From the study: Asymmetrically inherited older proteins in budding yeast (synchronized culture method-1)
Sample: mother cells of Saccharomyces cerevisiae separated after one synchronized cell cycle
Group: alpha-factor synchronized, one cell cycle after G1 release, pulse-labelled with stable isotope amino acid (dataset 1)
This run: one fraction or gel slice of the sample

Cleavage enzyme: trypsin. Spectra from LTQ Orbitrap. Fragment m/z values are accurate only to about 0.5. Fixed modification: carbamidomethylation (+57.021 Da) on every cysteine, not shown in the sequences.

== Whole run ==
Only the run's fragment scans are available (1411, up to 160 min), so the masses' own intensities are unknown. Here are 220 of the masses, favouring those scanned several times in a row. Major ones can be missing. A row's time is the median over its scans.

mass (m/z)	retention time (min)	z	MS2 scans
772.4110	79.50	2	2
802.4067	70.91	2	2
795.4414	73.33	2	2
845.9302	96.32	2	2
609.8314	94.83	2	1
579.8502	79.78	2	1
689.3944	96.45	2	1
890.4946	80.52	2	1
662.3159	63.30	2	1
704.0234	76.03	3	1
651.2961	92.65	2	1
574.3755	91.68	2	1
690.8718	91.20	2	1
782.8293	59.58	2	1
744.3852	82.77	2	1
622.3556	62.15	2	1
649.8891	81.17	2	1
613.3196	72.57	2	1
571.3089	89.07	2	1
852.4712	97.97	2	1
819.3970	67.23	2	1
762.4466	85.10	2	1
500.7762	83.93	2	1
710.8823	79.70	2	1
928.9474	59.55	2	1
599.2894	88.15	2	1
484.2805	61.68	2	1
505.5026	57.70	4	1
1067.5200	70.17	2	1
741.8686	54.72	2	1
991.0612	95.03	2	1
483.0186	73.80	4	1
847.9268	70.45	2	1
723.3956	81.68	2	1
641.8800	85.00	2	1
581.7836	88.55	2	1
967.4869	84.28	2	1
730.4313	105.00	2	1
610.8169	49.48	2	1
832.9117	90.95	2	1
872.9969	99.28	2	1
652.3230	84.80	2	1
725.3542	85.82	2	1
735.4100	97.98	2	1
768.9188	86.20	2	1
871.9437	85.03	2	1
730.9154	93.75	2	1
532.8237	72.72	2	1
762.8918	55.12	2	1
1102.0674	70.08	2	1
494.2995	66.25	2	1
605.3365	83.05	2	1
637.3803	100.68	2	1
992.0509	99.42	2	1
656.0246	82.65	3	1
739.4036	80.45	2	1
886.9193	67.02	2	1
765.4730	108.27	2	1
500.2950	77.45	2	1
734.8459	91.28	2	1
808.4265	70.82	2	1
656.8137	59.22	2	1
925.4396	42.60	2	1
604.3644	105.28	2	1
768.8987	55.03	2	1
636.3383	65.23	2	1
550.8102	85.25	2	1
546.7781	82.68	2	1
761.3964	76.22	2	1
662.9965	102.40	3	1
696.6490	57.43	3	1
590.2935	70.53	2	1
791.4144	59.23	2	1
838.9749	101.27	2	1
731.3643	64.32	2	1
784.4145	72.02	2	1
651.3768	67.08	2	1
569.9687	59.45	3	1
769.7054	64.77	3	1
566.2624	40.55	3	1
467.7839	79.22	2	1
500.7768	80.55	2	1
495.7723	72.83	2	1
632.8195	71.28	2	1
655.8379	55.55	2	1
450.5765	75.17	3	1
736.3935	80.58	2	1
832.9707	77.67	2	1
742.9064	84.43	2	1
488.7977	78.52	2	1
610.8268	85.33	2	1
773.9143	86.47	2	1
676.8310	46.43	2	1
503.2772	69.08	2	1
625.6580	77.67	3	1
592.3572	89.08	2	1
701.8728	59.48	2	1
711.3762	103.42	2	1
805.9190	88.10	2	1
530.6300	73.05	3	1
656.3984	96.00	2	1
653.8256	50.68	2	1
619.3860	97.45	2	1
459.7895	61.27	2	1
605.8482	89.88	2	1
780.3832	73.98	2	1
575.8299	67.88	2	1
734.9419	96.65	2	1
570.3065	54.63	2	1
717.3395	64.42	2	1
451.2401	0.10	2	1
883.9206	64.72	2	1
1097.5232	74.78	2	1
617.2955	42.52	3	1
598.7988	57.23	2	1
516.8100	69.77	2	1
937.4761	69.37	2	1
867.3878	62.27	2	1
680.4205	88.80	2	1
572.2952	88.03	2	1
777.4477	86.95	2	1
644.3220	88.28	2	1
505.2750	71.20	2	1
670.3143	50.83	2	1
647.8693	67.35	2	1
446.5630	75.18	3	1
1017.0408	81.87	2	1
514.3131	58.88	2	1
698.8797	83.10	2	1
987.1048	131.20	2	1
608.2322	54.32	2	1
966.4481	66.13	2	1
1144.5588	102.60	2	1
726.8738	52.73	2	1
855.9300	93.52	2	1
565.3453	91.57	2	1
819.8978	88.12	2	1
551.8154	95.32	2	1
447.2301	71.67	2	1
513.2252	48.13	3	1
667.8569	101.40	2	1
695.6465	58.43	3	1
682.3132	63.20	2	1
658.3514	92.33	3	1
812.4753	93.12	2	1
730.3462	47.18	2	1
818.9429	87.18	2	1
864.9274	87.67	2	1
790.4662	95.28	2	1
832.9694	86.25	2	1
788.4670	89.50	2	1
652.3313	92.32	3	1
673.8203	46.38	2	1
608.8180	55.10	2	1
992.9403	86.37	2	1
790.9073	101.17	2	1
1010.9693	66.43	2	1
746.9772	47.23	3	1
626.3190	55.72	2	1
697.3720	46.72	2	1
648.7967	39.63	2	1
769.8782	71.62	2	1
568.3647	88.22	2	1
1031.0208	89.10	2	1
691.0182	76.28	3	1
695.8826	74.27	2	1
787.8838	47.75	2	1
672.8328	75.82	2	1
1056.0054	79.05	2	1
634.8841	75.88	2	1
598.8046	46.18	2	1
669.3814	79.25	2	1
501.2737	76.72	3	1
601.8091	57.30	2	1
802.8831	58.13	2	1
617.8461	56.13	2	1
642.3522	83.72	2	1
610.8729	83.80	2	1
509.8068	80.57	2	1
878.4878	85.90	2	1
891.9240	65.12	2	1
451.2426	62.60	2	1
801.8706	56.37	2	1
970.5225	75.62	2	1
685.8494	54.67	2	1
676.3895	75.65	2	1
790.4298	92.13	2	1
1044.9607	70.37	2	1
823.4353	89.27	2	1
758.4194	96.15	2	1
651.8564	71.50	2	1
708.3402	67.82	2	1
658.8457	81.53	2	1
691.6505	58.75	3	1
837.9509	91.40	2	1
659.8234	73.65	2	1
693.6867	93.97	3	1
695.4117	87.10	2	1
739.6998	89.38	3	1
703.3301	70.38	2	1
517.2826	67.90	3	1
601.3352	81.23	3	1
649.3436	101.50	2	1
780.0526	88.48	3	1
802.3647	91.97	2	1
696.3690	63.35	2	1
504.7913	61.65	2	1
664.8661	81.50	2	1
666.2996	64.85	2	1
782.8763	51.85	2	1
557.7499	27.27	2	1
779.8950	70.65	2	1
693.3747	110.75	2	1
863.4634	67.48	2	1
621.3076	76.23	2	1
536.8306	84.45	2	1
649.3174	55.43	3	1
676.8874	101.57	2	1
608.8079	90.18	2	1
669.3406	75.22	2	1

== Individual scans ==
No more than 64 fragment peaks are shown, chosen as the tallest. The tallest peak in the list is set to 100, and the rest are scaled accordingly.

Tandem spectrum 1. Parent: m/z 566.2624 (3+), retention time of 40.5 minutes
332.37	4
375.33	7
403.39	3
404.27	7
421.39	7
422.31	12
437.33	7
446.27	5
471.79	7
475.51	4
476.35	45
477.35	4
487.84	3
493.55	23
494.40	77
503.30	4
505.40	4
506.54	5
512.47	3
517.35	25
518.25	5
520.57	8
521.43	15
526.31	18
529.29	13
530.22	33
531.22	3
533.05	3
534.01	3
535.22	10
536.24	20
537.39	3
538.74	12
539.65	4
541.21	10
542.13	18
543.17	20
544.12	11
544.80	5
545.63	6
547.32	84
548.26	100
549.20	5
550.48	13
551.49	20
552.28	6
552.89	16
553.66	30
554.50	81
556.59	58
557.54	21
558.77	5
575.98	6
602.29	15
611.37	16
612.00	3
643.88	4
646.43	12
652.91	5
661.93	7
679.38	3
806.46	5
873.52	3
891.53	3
Annotation:
y3 +AER 375.33
y4 +T 476.35
y5 +A 547.32
y6 +V 646.43
y7 +C 806.46
b4 505.40
b8 891.53
b8^2 446.27
b9^2 +C 526.31
b10^2 +V 575.98
b11^2 +A 611.37
b12^2 +T 661.93
y5-H2O 529.29
b11-H2O^2 602.29
b9-H2O^2 or y14-H2O^3 517.35
y4 M+1 477.35
Hits: {"ETHHISGECVATAER": "90%"}

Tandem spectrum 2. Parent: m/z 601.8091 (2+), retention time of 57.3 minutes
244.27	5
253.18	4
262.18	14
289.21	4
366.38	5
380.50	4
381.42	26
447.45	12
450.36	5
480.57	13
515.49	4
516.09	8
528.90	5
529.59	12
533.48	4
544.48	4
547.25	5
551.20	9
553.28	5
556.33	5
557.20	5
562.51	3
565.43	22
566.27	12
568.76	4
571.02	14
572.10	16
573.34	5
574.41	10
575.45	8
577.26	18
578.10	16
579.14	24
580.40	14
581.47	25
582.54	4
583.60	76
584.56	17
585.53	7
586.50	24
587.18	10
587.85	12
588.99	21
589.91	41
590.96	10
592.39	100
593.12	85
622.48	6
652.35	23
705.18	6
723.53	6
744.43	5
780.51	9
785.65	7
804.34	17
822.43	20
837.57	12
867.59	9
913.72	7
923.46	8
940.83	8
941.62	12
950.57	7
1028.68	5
Annotation:
y3 +LSR(+6.02) 381.42
y4 +V 480.57
y5 +T 581.47
y6 +A 652.35
y7 +Q 780.51
y8 +S 867.59
y9^2 +Y 516.09
b5 551.20
b6 +A 622.48
b7 +T 723.53
b8 +V 822.43
b8-H2O 804.34
parent-H2O^2 592.39
y5 M+1 582.54
Hits: {"GDYSQATVLSR(+6.02)": "99%"}

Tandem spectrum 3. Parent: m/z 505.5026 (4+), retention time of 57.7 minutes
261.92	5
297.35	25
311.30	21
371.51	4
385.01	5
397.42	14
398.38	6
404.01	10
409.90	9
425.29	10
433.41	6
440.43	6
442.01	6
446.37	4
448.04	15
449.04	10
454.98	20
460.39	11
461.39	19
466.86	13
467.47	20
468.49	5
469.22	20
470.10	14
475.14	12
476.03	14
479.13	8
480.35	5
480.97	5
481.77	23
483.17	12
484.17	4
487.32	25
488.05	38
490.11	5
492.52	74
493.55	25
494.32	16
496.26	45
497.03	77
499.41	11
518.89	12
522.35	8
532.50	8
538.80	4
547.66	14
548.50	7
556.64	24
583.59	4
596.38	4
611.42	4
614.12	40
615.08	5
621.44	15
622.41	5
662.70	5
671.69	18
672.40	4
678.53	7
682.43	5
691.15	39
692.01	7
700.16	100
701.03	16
Annotation:
y8^2 492.52
y9^2 +Q 556.64
y10^2 +D 614.12
y11^2 +D 671.69
y12^2 +G 700.16
b4 425.29
b5 +P 522.35
b6 +V 621.44
b6^2 311.30
b8^2 +GD 397.42
b9^2 +D 454.98
b10^2 +Q 518.89
b6 M+1 622.41
Hits: {"STHVPVGDDQSQHLELTR": "98%"}

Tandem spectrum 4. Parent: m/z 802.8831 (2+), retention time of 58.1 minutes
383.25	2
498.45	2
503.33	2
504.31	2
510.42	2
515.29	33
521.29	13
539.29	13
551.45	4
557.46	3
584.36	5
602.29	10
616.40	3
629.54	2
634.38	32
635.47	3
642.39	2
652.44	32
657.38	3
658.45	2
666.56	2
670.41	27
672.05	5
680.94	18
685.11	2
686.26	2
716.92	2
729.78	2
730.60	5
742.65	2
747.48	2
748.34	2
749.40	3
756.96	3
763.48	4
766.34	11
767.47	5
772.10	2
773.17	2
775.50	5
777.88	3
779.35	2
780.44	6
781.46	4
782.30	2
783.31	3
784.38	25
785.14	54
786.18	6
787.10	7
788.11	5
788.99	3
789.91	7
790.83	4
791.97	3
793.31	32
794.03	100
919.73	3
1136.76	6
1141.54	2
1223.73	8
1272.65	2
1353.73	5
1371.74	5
Annotation:
y7 747.48
y9 +TA 919.73
y11 +GC 1136.76
y12 +S 1223.73
y13^2 +H 680.94
b12 1272.65
b13 +V 1371.74
y6-NH3 629.54
y7-NH3 730.60
b11-H2O 1141.54
b13-H2O 1353.73
parent-H2O^2 794.03
Hits: {"EDHSGCTATSILVSK": "99%"}

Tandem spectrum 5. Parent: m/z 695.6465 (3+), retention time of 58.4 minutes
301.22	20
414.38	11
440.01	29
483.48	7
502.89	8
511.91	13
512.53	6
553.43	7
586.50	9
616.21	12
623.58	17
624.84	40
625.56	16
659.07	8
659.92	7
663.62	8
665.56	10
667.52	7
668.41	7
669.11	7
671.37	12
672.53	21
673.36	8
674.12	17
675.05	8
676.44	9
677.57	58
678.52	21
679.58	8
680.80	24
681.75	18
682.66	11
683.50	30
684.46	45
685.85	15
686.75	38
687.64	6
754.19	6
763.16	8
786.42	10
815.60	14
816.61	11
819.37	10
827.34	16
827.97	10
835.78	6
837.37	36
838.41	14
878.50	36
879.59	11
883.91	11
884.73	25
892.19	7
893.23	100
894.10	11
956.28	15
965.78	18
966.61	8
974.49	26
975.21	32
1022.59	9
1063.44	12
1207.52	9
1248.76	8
Annotation:
y4 553.43
y5 +N 667.52
y7 +PN 878.50
y7^2 440.01
y8^2 +S 483.48
y9 +G 1022.59
y9^2 511.91
y11 +PE 1248.76
y11^2 624.84
y13^2 +EF 763.16
y14^2 +E 827.34
y15^2 +M 893.23
y16^2 +Y 974.49
b2 +HY 301.22
b6 837.37
b8 +PE 1063.44
b10 +GS 1207.52
b14^2 835.78
b15^2 +L 892.19
b16^2 +Q 956.28
y9-H2O^2 502.89
b6-H2O 819.37
b6 M+1 838.41
y7 M+1 879.59
Hits: {"HYMEEFPEGSPNNHLQR": "99%"}

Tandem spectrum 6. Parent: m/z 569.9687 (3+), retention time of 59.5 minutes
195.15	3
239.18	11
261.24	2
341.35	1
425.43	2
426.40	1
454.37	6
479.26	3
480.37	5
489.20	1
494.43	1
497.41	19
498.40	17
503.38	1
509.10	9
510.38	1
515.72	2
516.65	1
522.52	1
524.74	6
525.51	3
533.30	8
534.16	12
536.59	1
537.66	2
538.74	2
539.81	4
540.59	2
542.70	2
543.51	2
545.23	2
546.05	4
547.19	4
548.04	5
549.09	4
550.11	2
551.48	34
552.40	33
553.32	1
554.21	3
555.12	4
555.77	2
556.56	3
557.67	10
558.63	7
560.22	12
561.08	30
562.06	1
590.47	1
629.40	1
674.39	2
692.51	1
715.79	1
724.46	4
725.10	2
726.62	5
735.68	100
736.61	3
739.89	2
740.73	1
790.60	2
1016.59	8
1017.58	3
Annotation:
y2 +NK 261.24
y9 1016.59
y9^2 509.10
y13^2 735.68
b2 +TH 239.18
b10^2 560.22
b13^2 +SLE 724.46
b5-H2O 561.08
b5-H2O M+1 562.06
y9 M+1 1017.58
Hits: {"THPDKIPESLSLENK": "99%"}

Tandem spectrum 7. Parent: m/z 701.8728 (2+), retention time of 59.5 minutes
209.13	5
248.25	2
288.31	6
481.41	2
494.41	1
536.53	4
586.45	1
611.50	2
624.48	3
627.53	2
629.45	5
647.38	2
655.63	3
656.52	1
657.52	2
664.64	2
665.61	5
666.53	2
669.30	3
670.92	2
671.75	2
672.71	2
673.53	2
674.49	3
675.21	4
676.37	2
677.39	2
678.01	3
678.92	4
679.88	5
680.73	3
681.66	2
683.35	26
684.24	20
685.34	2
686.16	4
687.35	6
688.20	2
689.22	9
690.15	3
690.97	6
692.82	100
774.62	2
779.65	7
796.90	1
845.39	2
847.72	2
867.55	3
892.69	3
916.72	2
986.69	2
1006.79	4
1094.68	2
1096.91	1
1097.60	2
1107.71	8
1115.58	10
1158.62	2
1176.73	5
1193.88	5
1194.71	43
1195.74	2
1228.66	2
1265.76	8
Annotation:
y4 536.53
y5 +E 665.61
y6 +N 779.65
y7 +I 892.69
y8 +N 1006.79
y9 +T 1107.71
y10 +S 1194.71
y11 +A 1265.76
b2 +HA 209.13
b6 624.48
b8 +NE 867.55
y10-H2O 1176.73
parent-H2O^2 692.82
y5 M+1 666.53
y10 M+1 1195.74
Hits: {"HASTNINELEIR(+6.02)": "99%"}

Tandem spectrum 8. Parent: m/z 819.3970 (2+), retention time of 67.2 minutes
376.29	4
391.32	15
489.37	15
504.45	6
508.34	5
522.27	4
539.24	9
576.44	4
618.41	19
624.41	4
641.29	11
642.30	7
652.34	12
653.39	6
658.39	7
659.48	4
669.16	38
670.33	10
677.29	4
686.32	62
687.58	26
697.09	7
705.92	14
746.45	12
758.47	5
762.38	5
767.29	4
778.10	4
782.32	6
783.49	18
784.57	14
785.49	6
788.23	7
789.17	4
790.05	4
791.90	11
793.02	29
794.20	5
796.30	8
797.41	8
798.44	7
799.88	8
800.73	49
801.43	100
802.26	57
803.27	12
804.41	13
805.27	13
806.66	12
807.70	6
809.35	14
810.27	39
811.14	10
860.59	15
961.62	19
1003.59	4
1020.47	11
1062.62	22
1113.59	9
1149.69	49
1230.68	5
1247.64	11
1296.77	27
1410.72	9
Annotation:
y3 +TDR 391.32
y4 +L 504.45
y5 +N 618.41
y6 +Q 746.45
y7 +N 860.59
y8 +T 961.62
y9 +T 1062.62
y10 +S 1149.69
y11 +F 1296.77
y12 +N 1410.72
y12^2 705.92
b4 489.37
b5 +S 576.44
b6 +T 677.29
b9 +TNQ 1020.47
b11 +NL 1247.64
y12-H2O^2 697.09
b9-NH3 1003.59
b11-NH3 1230.68
parent-H2O^2 810.27
Hits: {"NLNFSTTNQNLTDR": "99%"}

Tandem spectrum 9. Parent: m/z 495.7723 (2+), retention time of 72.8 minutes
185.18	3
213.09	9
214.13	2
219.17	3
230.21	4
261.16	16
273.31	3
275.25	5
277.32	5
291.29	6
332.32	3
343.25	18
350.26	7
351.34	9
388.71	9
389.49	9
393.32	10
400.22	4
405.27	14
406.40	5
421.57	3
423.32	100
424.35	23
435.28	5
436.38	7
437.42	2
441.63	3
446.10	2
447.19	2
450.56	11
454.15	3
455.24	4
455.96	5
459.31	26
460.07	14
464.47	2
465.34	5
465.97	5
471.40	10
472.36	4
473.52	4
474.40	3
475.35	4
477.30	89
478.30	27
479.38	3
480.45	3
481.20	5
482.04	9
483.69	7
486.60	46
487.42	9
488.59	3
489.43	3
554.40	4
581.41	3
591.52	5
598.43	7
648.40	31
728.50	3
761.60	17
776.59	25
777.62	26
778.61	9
Annotation:
y3 +FAR 393.32
y5 +VV 591.52
y6 +G 648.40
y7 +L 761.60
b2 +ND 230.21
b3 +L 343.25
b4 +G 400.22
b6 +VV 598.43
y4-NH3 475.35
b2-NH3 213.09
b6-NH3 581.41
b7-NH3 728.50
parent-H2O^2 486.60
Hits: {"NDLGVVFAR": "95%"}

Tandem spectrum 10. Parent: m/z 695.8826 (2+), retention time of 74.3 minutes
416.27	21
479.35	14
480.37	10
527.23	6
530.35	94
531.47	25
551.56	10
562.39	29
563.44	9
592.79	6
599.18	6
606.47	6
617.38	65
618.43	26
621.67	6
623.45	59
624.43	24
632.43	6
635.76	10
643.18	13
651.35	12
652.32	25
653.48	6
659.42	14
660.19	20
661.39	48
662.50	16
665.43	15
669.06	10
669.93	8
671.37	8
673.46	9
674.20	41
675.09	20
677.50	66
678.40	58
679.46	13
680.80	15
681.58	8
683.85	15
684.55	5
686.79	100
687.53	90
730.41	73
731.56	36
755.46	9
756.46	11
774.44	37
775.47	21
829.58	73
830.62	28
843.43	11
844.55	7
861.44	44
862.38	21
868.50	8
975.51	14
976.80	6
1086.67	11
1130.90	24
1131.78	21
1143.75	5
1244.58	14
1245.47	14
Annotation:
y4 416.27
y5 +N 530.35
y6 +S 617.38
y7 +I 730.41
y8 +V 829.58
b5 562.39
b6 +V 661.39
b7 +I 774.44
b8 +S 861.44
b9 +N 975.51
b11 +PA 1143.75
b12 +T 1244.58
b7-H2O 756.46
b8-H2O 843.43
parent-H2O^2 686.79
y5 M+1 531.47
b5 M+1 563.44
y6 M+1 618.43
b6 M+1 662.50
y7 M+1 731.56
b7 M+1 775.47
y8 M+1 830.62
b8-H2O M+1 844.55
b8 M+1 862.38
b12 M+1 1245.47
Hits: {"FISDVVISNPATK": "99%"}

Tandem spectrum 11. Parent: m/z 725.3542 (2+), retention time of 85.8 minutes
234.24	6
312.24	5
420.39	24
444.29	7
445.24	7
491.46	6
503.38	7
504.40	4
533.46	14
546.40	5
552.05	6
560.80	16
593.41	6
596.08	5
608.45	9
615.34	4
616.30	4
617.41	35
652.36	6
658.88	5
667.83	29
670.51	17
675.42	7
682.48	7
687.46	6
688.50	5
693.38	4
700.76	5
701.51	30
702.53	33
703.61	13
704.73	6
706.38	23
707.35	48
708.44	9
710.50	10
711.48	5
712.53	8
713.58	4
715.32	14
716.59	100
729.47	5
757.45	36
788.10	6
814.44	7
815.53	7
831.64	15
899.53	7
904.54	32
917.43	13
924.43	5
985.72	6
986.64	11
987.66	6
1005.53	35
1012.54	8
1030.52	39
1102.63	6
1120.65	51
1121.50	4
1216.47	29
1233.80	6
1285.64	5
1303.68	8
Annotation:
y2 +SK 234.24
y3 +W 420.39
y4 +I 533.46
y5 +H 670.51
y6 +S 757.45
y7 +F 904.54
y8 +T 1005.53
y8^2 503.38
y9 +D 1120.65
y9^2 560.80
y10 +I 1233.80
y10^2 617.41
y11^2 +T 667.83
b4 445.24
b5 +T 546.40
b6 +F 693.38
b8 +SH 917.43
b9 +I 1030.52
b10 +W 1216.47
b11 +S 1303.68
y9-H2O 1102.63
y10-H2O^2 608.45
b3-H2O 312.24
b6-H2O 675.42
b8-H2O 899.53
b9-H2O 1012.54
b11-H2O 1285.64
parent-H2O^2 716.59
y9 M+1 1121.50
Hits: {"DTIDTFSHIWSK": "99%"}

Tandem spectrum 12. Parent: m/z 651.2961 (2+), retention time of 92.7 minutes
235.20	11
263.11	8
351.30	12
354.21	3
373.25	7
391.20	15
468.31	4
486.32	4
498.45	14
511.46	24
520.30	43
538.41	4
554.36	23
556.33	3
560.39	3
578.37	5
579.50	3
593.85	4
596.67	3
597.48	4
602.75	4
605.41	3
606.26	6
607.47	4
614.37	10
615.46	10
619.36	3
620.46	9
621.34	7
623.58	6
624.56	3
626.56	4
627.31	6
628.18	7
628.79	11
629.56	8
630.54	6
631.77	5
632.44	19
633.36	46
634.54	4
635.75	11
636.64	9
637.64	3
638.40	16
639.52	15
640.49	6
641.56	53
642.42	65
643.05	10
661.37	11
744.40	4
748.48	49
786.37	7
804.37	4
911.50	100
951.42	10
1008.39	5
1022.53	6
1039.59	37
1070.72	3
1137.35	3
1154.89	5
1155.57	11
Annotation:
y3 +GFK 351.30
y4 +F 498.45
y5 +Y 661.37
y6 +S 748.48
y7 +Y 911.50
y8 +Q 1039.59
y8^2 520.30
y9^2 +F 593.85
b2 +DF 263.11
b3 +Q 391.20
b4 +Y 554.36
b6 +SY 804.37
b7 +F 951.42
b8 +G 1008.39
b9 +F 1155.57
y8-NH3 1022.53
y8-H2O^2 511.46
b3-H2O 373.25
b6-H2O 786.37
a2 235.20
parent-H2O^2 642.42
Hits: {"DFQYSYFGFK": "99%"}

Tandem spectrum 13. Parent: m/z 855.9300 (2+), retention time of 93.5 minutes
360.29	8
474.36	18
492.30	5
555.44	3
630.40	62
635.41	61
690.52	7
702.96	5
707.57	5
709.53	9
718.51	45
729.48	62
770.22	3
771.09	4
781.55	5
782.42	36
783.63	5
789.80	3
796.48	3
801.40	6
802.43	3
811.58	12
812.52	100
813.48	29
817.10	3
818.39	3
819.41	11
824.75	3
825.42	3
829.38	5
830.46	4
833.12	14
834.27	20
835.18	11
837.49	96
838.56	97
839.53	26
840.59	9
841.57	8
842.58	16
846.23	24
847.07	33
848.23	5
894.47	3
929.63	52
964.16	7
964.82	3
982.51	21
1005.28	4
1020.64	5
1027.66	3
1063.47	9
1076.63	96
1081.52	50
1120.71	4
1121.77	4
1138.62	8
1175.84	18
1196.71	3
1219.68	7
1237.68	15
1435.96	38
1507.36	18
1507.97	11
Annotation:
y4 360.29
y5 +N 474.36
y7 +GV 630.40
y8 +V 729.48
y9 +I 842.58
y10 +S 929.63
y11 +F 1076.63
y12 +V 1175.84
y14 +PY 1435.96
y14^2 718.51
b5 635.41
b6 +F 782.42
b8 +SI 982.51
b9 +V 1081.52
b10 +G 1138.62
b11 +V 1237.68
b14 +NGV 1507.97
y6-H2O 555.44
y14-H2O^2 709.53
b9-H2O 1063.47
b10-H2O 1120.71
b11-H2O 1219.68
parent-H2O^2 847.07
Hits: {"CDPYVFSIVGVNGVGK": "99%"}

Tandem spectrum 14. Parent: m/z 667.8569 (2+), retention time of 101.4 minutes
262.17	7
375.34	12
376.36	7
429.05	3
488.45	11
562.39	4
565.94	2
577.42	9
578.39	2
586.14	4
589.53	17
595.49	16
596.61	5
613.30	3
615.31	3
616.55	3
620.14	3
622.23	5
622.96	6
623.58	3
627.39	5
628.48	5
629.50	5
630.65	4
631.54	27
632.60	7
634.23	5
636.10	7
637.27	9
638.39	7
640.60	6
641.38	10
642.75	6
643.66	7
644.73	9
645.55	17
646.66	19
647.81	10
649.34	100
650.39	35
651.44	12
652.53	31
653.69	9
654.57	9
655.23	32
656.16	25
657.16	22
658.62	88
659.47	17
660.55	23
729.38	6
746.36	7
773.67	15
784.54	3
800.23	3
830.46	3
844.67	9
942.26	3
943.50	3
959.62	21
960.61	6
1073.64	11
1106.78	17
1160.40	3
Annotation:
y2 +SR 262.17
y3 +L 375.34
y4 +L 488.45
y5 +T 589.53
y6 +A 660.55
y7 +L 773.67
y8 +A 844.67
y9 +D 959.62
y10 +F 1106.78
b5 562.39
b7 +LA 746.36
b9 +TL 960.61
b10 +L 1073.64
b7-NH3 729.38
b8-NH3 830.46
parent-H2O^2 658.62
Hits: {"NNFDALATLLSR": "99%"}

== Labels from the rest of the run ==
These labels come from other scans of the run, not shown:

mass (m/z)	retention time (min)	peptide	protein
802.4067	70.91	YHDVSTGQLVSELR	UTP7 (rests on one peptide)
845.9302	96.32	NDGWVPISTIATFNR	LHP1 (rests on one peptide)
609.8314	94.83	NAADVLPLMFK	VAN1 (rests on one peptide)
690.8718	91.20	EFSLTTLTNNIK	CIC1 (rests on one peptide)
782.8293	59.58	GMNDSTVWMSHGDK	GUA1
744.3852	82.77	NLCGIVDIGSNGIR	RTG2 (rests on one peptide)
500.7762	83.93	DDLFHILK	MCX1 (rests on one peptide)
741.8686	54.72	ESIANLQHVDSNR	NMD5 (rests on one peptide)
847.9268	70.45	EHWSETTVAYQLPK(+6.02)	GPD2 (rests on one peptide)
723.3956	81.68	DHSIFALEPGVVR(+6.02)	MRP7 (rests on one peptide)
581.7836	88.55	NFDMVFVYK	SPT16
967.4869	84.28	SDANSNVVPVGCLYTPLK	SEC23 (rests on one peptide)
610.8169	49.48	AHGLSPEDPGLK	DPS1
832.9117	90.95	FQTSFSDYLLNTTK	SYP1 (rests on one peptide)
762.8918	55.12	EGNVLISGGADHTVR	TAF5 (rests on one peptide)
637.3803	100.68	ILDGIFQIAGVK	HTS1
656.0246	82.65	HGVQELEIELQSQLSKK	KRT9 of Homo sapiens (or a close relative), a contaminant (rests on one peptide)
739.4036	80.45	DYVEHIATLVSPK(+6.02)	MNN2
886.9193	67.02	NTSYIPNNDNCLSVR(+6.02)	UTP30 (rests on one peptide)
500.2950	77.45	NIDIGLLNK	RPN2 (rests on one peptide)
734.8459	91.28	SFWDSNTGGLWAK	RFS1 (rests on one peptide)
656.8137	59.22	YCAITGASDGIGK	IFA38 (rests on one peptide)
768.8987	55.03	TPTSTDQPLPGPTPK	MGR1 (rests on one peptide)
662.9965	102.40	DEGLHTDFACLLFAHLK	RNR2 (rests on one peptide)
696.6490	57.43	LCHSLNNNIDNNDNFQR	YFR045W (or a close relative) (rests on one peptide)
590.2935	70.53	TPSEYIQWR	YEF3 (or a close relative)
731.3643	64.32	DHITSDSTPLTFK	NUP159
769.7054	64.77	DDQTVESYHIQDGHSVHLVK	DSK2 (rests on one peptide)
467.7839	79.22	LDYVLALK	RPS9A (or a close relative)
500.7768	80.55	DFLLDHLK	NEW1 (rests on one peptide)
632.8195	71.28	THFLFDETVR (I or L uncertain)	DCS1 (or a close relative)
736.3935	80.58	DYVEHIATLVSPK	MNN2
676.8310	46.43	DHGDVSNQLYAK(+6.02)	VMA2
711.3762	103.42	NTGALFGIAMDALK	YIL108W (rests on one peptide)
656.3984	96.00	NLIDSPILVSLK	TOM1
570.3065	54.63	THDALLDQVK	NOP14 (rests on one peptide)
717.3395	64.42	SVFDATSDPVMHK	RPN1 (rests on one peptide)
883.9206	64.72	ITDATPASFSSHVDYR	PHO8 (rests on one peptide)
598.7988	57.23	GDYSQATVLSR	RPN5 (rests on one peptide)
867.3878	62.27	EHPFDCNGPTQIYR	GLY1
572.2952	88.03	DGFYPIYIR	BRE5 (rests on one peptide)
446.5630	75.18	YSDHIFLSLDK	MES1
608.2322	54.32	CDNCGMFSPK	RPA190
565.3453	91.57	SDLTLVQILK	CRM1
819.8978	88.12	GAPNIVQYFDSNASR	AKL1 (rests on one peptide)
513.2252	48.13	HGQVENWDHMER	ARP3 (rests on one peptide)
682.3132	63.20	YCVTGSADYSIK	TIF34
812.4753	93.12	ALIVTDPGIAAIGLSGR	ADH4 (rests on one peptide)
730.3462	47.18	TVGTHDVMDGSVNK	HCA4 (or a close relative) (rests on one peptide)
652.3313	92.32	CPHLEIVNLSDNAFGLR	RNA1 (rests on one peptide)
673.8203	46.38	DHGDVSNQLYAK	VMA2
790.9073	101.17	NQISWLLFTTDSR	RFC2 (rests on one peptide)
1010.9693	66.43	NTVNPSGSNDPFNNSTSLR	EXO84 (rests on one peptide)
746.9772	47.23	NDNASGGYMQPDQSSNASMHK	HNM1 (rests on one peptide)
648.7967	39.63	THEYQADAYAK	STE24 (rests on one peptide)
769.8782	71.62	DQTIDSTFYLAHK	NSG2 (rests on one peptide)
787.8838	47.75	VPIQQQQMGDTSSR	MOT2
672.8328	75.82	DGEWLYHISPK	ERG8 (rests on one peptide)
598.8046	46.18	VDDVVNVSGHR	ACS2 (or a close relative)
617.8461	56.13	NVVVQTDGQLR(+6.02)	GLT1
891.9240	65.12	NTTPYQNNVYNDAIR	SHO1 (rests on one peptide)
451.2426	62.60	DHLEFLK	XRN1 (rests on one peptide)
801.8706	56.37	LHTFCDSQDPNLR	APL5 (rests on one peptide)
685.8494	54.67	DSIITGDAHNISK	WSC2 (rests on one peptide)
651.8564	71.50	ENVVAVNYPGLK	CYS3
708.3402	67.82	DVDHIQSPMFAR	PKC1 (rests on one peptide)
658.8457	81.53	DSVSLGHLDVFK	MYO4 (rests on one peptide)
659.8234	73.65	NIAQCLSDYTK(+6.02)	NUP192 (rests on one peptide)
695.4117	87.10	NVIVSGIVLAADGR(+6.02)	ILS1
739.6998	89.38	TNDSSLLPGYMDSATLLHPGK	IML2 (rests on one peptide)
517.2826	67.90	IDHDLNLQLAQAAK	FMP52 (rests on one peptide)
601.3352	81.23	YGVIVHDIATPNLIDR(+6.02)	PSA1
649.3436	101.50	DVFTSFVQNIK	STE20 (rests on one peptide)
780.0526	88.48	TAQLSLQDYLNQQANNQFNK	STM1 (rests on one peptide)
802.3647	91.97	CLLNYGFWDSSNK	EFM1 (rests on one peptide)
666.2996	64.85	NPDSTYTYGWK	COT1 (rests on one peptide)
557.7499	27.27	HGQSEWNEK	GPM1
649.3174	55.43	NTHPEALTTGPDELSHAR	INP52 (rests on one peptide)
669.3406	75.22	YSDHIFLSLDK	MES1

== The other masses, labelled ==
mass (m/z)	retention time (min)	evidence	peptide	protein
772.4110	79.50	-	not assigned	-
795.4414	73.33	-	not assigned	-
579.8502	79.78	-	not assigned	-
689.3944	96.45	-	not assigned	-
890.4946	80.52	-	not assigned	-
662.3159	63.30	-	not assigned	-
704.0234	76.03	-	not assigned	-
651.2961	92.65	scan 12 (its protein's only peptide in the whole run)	DFQYSYFGFK	RNR1 (rests on one peptide)
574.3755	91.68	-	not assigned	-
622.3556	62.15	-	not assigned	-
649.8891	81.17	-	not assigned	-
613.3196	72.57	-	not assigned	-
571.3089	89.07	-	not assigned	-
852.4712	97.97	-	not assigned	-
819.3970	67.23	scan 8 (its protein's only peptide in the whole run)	NLNFSTTNQNLTDR	MRD1 (rests on one peptide)
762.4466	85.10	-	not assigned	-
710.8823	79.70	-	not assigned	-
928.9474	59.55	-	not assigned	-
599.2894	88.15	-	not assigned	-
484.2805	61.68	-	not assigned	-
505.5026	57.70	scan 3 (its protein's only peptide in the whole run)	STHVPVGDDQSQHLELTR	MSW1 (rests on one peptide)
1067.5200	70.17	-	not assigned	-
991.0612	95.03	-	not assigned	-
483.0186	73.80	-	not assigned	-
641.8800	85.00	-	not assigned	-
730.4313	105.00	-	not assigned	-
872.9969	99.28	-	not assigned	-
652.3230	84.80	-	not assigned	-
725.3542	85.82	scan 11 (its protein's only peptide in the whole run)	DTIDTFSHIWSK	UTP20 (rests on one peptide)
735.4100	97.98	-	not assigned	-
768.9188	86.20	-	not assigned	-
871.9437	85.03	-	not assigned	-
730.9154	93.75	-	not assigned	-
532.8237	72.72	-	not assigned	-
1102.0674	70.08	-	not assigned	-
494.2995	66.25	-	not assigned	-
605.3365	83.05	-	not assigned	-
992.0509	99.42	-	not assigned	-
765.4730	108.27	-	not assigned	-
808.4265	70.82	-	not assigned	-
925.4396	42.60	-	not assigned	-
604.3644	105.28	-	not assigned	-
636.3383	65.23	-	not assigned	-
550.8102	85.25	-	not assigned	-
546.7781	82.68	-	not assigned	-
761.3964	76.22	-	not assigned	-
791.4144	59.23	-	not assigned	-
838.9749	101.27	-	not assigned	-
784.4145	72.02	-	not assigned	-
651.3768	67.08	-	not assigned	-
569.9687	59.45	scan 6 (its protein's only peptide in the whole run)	THPDKIPESLSLENK	SWA2 (rests on one peptide)
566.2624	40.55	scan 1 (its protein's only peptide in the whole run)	ETHHISGECVATAER	ARG4 (rests on one peptide)
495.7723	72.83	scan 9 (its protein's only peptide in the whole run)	NDLGVVFAR	CSL4 (rests on one peptide)
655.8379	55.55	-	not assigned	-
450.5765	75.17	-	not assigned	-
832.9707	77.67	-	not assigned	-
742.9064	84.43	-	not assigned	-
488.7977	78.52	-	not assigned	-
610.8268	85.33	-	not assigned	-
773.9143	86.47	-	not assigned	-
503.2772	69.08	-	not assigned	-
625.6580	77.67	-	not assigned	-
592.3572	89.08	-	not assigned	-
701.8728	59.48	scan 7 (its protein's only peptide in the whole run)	HASTNINELEIR(+6.02)	CPA2 (rests on one peptide)
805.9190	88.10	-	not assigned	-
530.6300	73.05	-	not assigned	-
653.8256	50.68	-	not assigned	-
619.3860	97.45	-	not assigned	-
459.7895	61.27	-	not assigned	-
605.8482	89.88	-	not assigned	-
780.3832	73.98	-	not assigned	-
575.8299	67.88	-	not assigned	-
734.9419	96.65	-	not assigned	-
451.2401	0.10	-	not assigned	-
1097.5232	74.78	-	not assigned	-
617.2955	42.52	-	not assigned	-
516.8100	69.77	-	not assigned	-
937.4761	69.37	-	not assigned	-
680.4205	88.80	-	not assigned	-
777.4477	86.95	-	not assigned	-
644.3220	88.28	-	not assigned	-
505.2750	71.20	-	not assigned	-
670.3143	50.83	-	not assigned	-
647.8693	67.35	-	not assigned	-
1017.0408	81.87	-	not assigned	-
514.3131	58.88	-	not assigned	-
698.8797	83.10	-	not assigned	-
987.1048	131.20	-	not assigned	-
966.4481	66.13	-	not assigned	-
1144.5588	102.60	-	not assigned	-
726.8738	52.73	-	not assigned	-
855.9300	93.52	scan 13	CDPYVFSIVGVNGVGK	SRP101
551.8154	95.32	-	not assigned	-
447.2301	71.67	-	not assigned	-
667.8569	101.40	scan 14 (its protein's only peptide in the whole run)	NNFDALATLLSR	DPB2 (rests on one peptide)
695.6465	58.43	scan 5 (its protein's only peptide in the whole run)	HYMEEFPEGSPNNHLQR	SNP1 (rests on one peptide)
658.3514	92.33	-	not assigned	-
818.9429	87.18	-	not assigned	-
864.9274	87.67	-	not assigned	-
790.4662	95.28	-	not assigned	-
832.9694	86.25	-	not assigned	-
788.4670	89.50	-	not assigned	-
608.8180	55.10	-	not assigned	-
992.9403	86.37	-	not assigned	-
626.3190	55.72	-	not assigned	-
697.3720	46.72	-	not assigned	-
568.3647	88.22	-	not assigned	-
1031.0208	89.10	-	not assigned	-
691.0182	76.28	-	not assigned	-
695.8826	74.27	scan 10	FISDVVISNPATK	GCN1
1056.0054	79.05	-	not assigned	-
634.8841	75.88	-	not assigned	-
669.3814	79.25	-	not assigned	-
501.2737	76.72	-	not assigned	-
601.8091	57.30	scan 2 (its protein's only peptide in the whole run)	GDYSQATVLSR(+6.02)	RPN5 (rests on one peptide)
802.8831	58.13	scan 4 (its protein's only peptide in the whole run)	EDHSGCTATSILVSK	PTC2 (rests on one peptide)
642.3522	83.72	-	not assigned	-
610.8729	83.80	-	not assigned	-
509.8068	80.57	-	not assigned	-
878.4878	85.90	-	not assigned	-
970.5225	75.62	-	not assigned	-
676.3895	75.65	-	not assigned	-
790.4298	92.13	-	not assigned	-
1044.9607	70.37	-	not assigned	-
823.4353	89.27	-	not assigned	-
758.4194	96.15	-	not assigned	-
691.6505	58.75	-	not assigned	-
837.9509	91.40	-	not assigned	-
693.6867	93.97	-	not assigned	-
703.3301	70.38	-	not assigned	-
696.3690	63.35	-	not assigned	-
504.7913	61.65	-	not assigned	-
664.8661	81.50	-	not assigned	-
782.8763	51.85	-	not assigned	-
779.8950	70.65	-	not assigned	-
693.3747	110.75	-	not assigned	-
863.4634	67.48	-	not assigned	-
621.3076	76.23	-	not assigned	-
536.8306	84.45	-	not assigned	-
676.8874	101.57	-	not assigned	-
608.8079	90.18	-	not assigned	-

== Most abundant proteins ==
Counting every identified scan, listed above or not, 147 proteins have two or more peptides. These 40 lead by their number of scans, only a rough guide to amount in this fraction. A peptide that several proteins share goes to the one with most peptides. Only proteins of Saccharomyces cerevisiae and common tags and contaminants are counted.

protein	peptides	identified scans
Pyruvate decarboxylase isozyme 1 (PDC1, P06169)	3	39
Phosphoglycerate kinase (PGK1, P00560)	4	36
Alcohol dehydrogenase 1 (ADH1, P00330)	2	34
Heat shock protein SSA1 (SSA1, P10591)	6	9
Fatty acid synthase subunit alpha (FAS2, P19097)	6	6
Pyruvate kinase 1 (CDC19, P00549)	6	6
Adenosylhomocysteinase (SAH1, P39954)	6	6
Phosphoglycerate mutase 1 (GPM1, P00950)	2	6
Elongation factor 2 (EFT1, P32324)	5	5
Glucose-6-phosphate 1-dehydrogenase (ZWF1, P11412)	5	5
Tryptophan synthase (TRP5, P00931)	5	5
Hexokinase-2 (HXK2, P04807)	5	5
Protein SCP160 (SCP160, P06105)	5	5
Ribosome-associated molecular chaperone SSB2 (SSB2, P40150) (or a close relative)	4	5
Transposon Ty1-DR6 Gag-Pol polyprotein (TY1B-DR6, P0C2I3) (or a close relative)	4	5
Ketol-acid reductoisomerase, mitochondrial (ILV5, P06168)	4	5
Glucose-6-phosphate isomerase (PGI1, P12709)	4	5
Low specificity L-threonine aldolase (GLY1, P37303)	2	5
Acetyl-coenzyme A synthetase 2 (ACS2, P52910)	4	4
S-adenosylmethionine synthase 2 (SAM2, P19358)	4	4
ATP synthase subunit alpha, mitochondrial (ATP1, P07251)	4	4
ATP-dependent molecular chaperone HSC82 (HSC82, P15108) (or a close relative)	4	4
Leucine--tRNA ligase, cytoplasmic (CDC60, P26637)	4	4
Cystathionine gamma-lyase (CYS3, P31373)	4	4
Protein transport protein SEC13 (SEC13, Q04491)	4	4
Heat shock protein 60, mitochondrial (HSP60, P19882)	3	4
3-isopropylmalate dehydratase (LEU1, P07264)	3	4
Phosphatidylinositol-3-phosphatase SAC1 (SAC1, P32368)	3	4
Elongation factor 3A (YEF3, P16521)	3	4
Importin subunit beta-4 (KAP123, P40069)	3	4
ATP-dependent 6-phosphofructokinase subunit alpha (PFK1, P16861)	3	4
Non-selective voltage-gated ion channel 1 (POR1, P04840)	3	4
Glutamate synthase [NADH] (GLT1, Q12680)	3	4
Bifunctional purine biosynthetic protein ADE5,7 (ADE57, P07244)	3	4
Methionine--tRNA ligase, cytoplasmic (MES1, P00958)	3	4
Nucleoporin NUP170 (NUP170, P38181)	2	4
Large ribosomal subunit protein uL14A (RPL23A, P0CX41)	2	4
Alpha-1,2-mannosyltransferase MNN2 (MNN2, P38069)	2	4
ATP synthase subunit 5, mitochondrial (ATP5, P09457)	3	3
Coatomer subunit beta' (SEC27, P41811)	3	3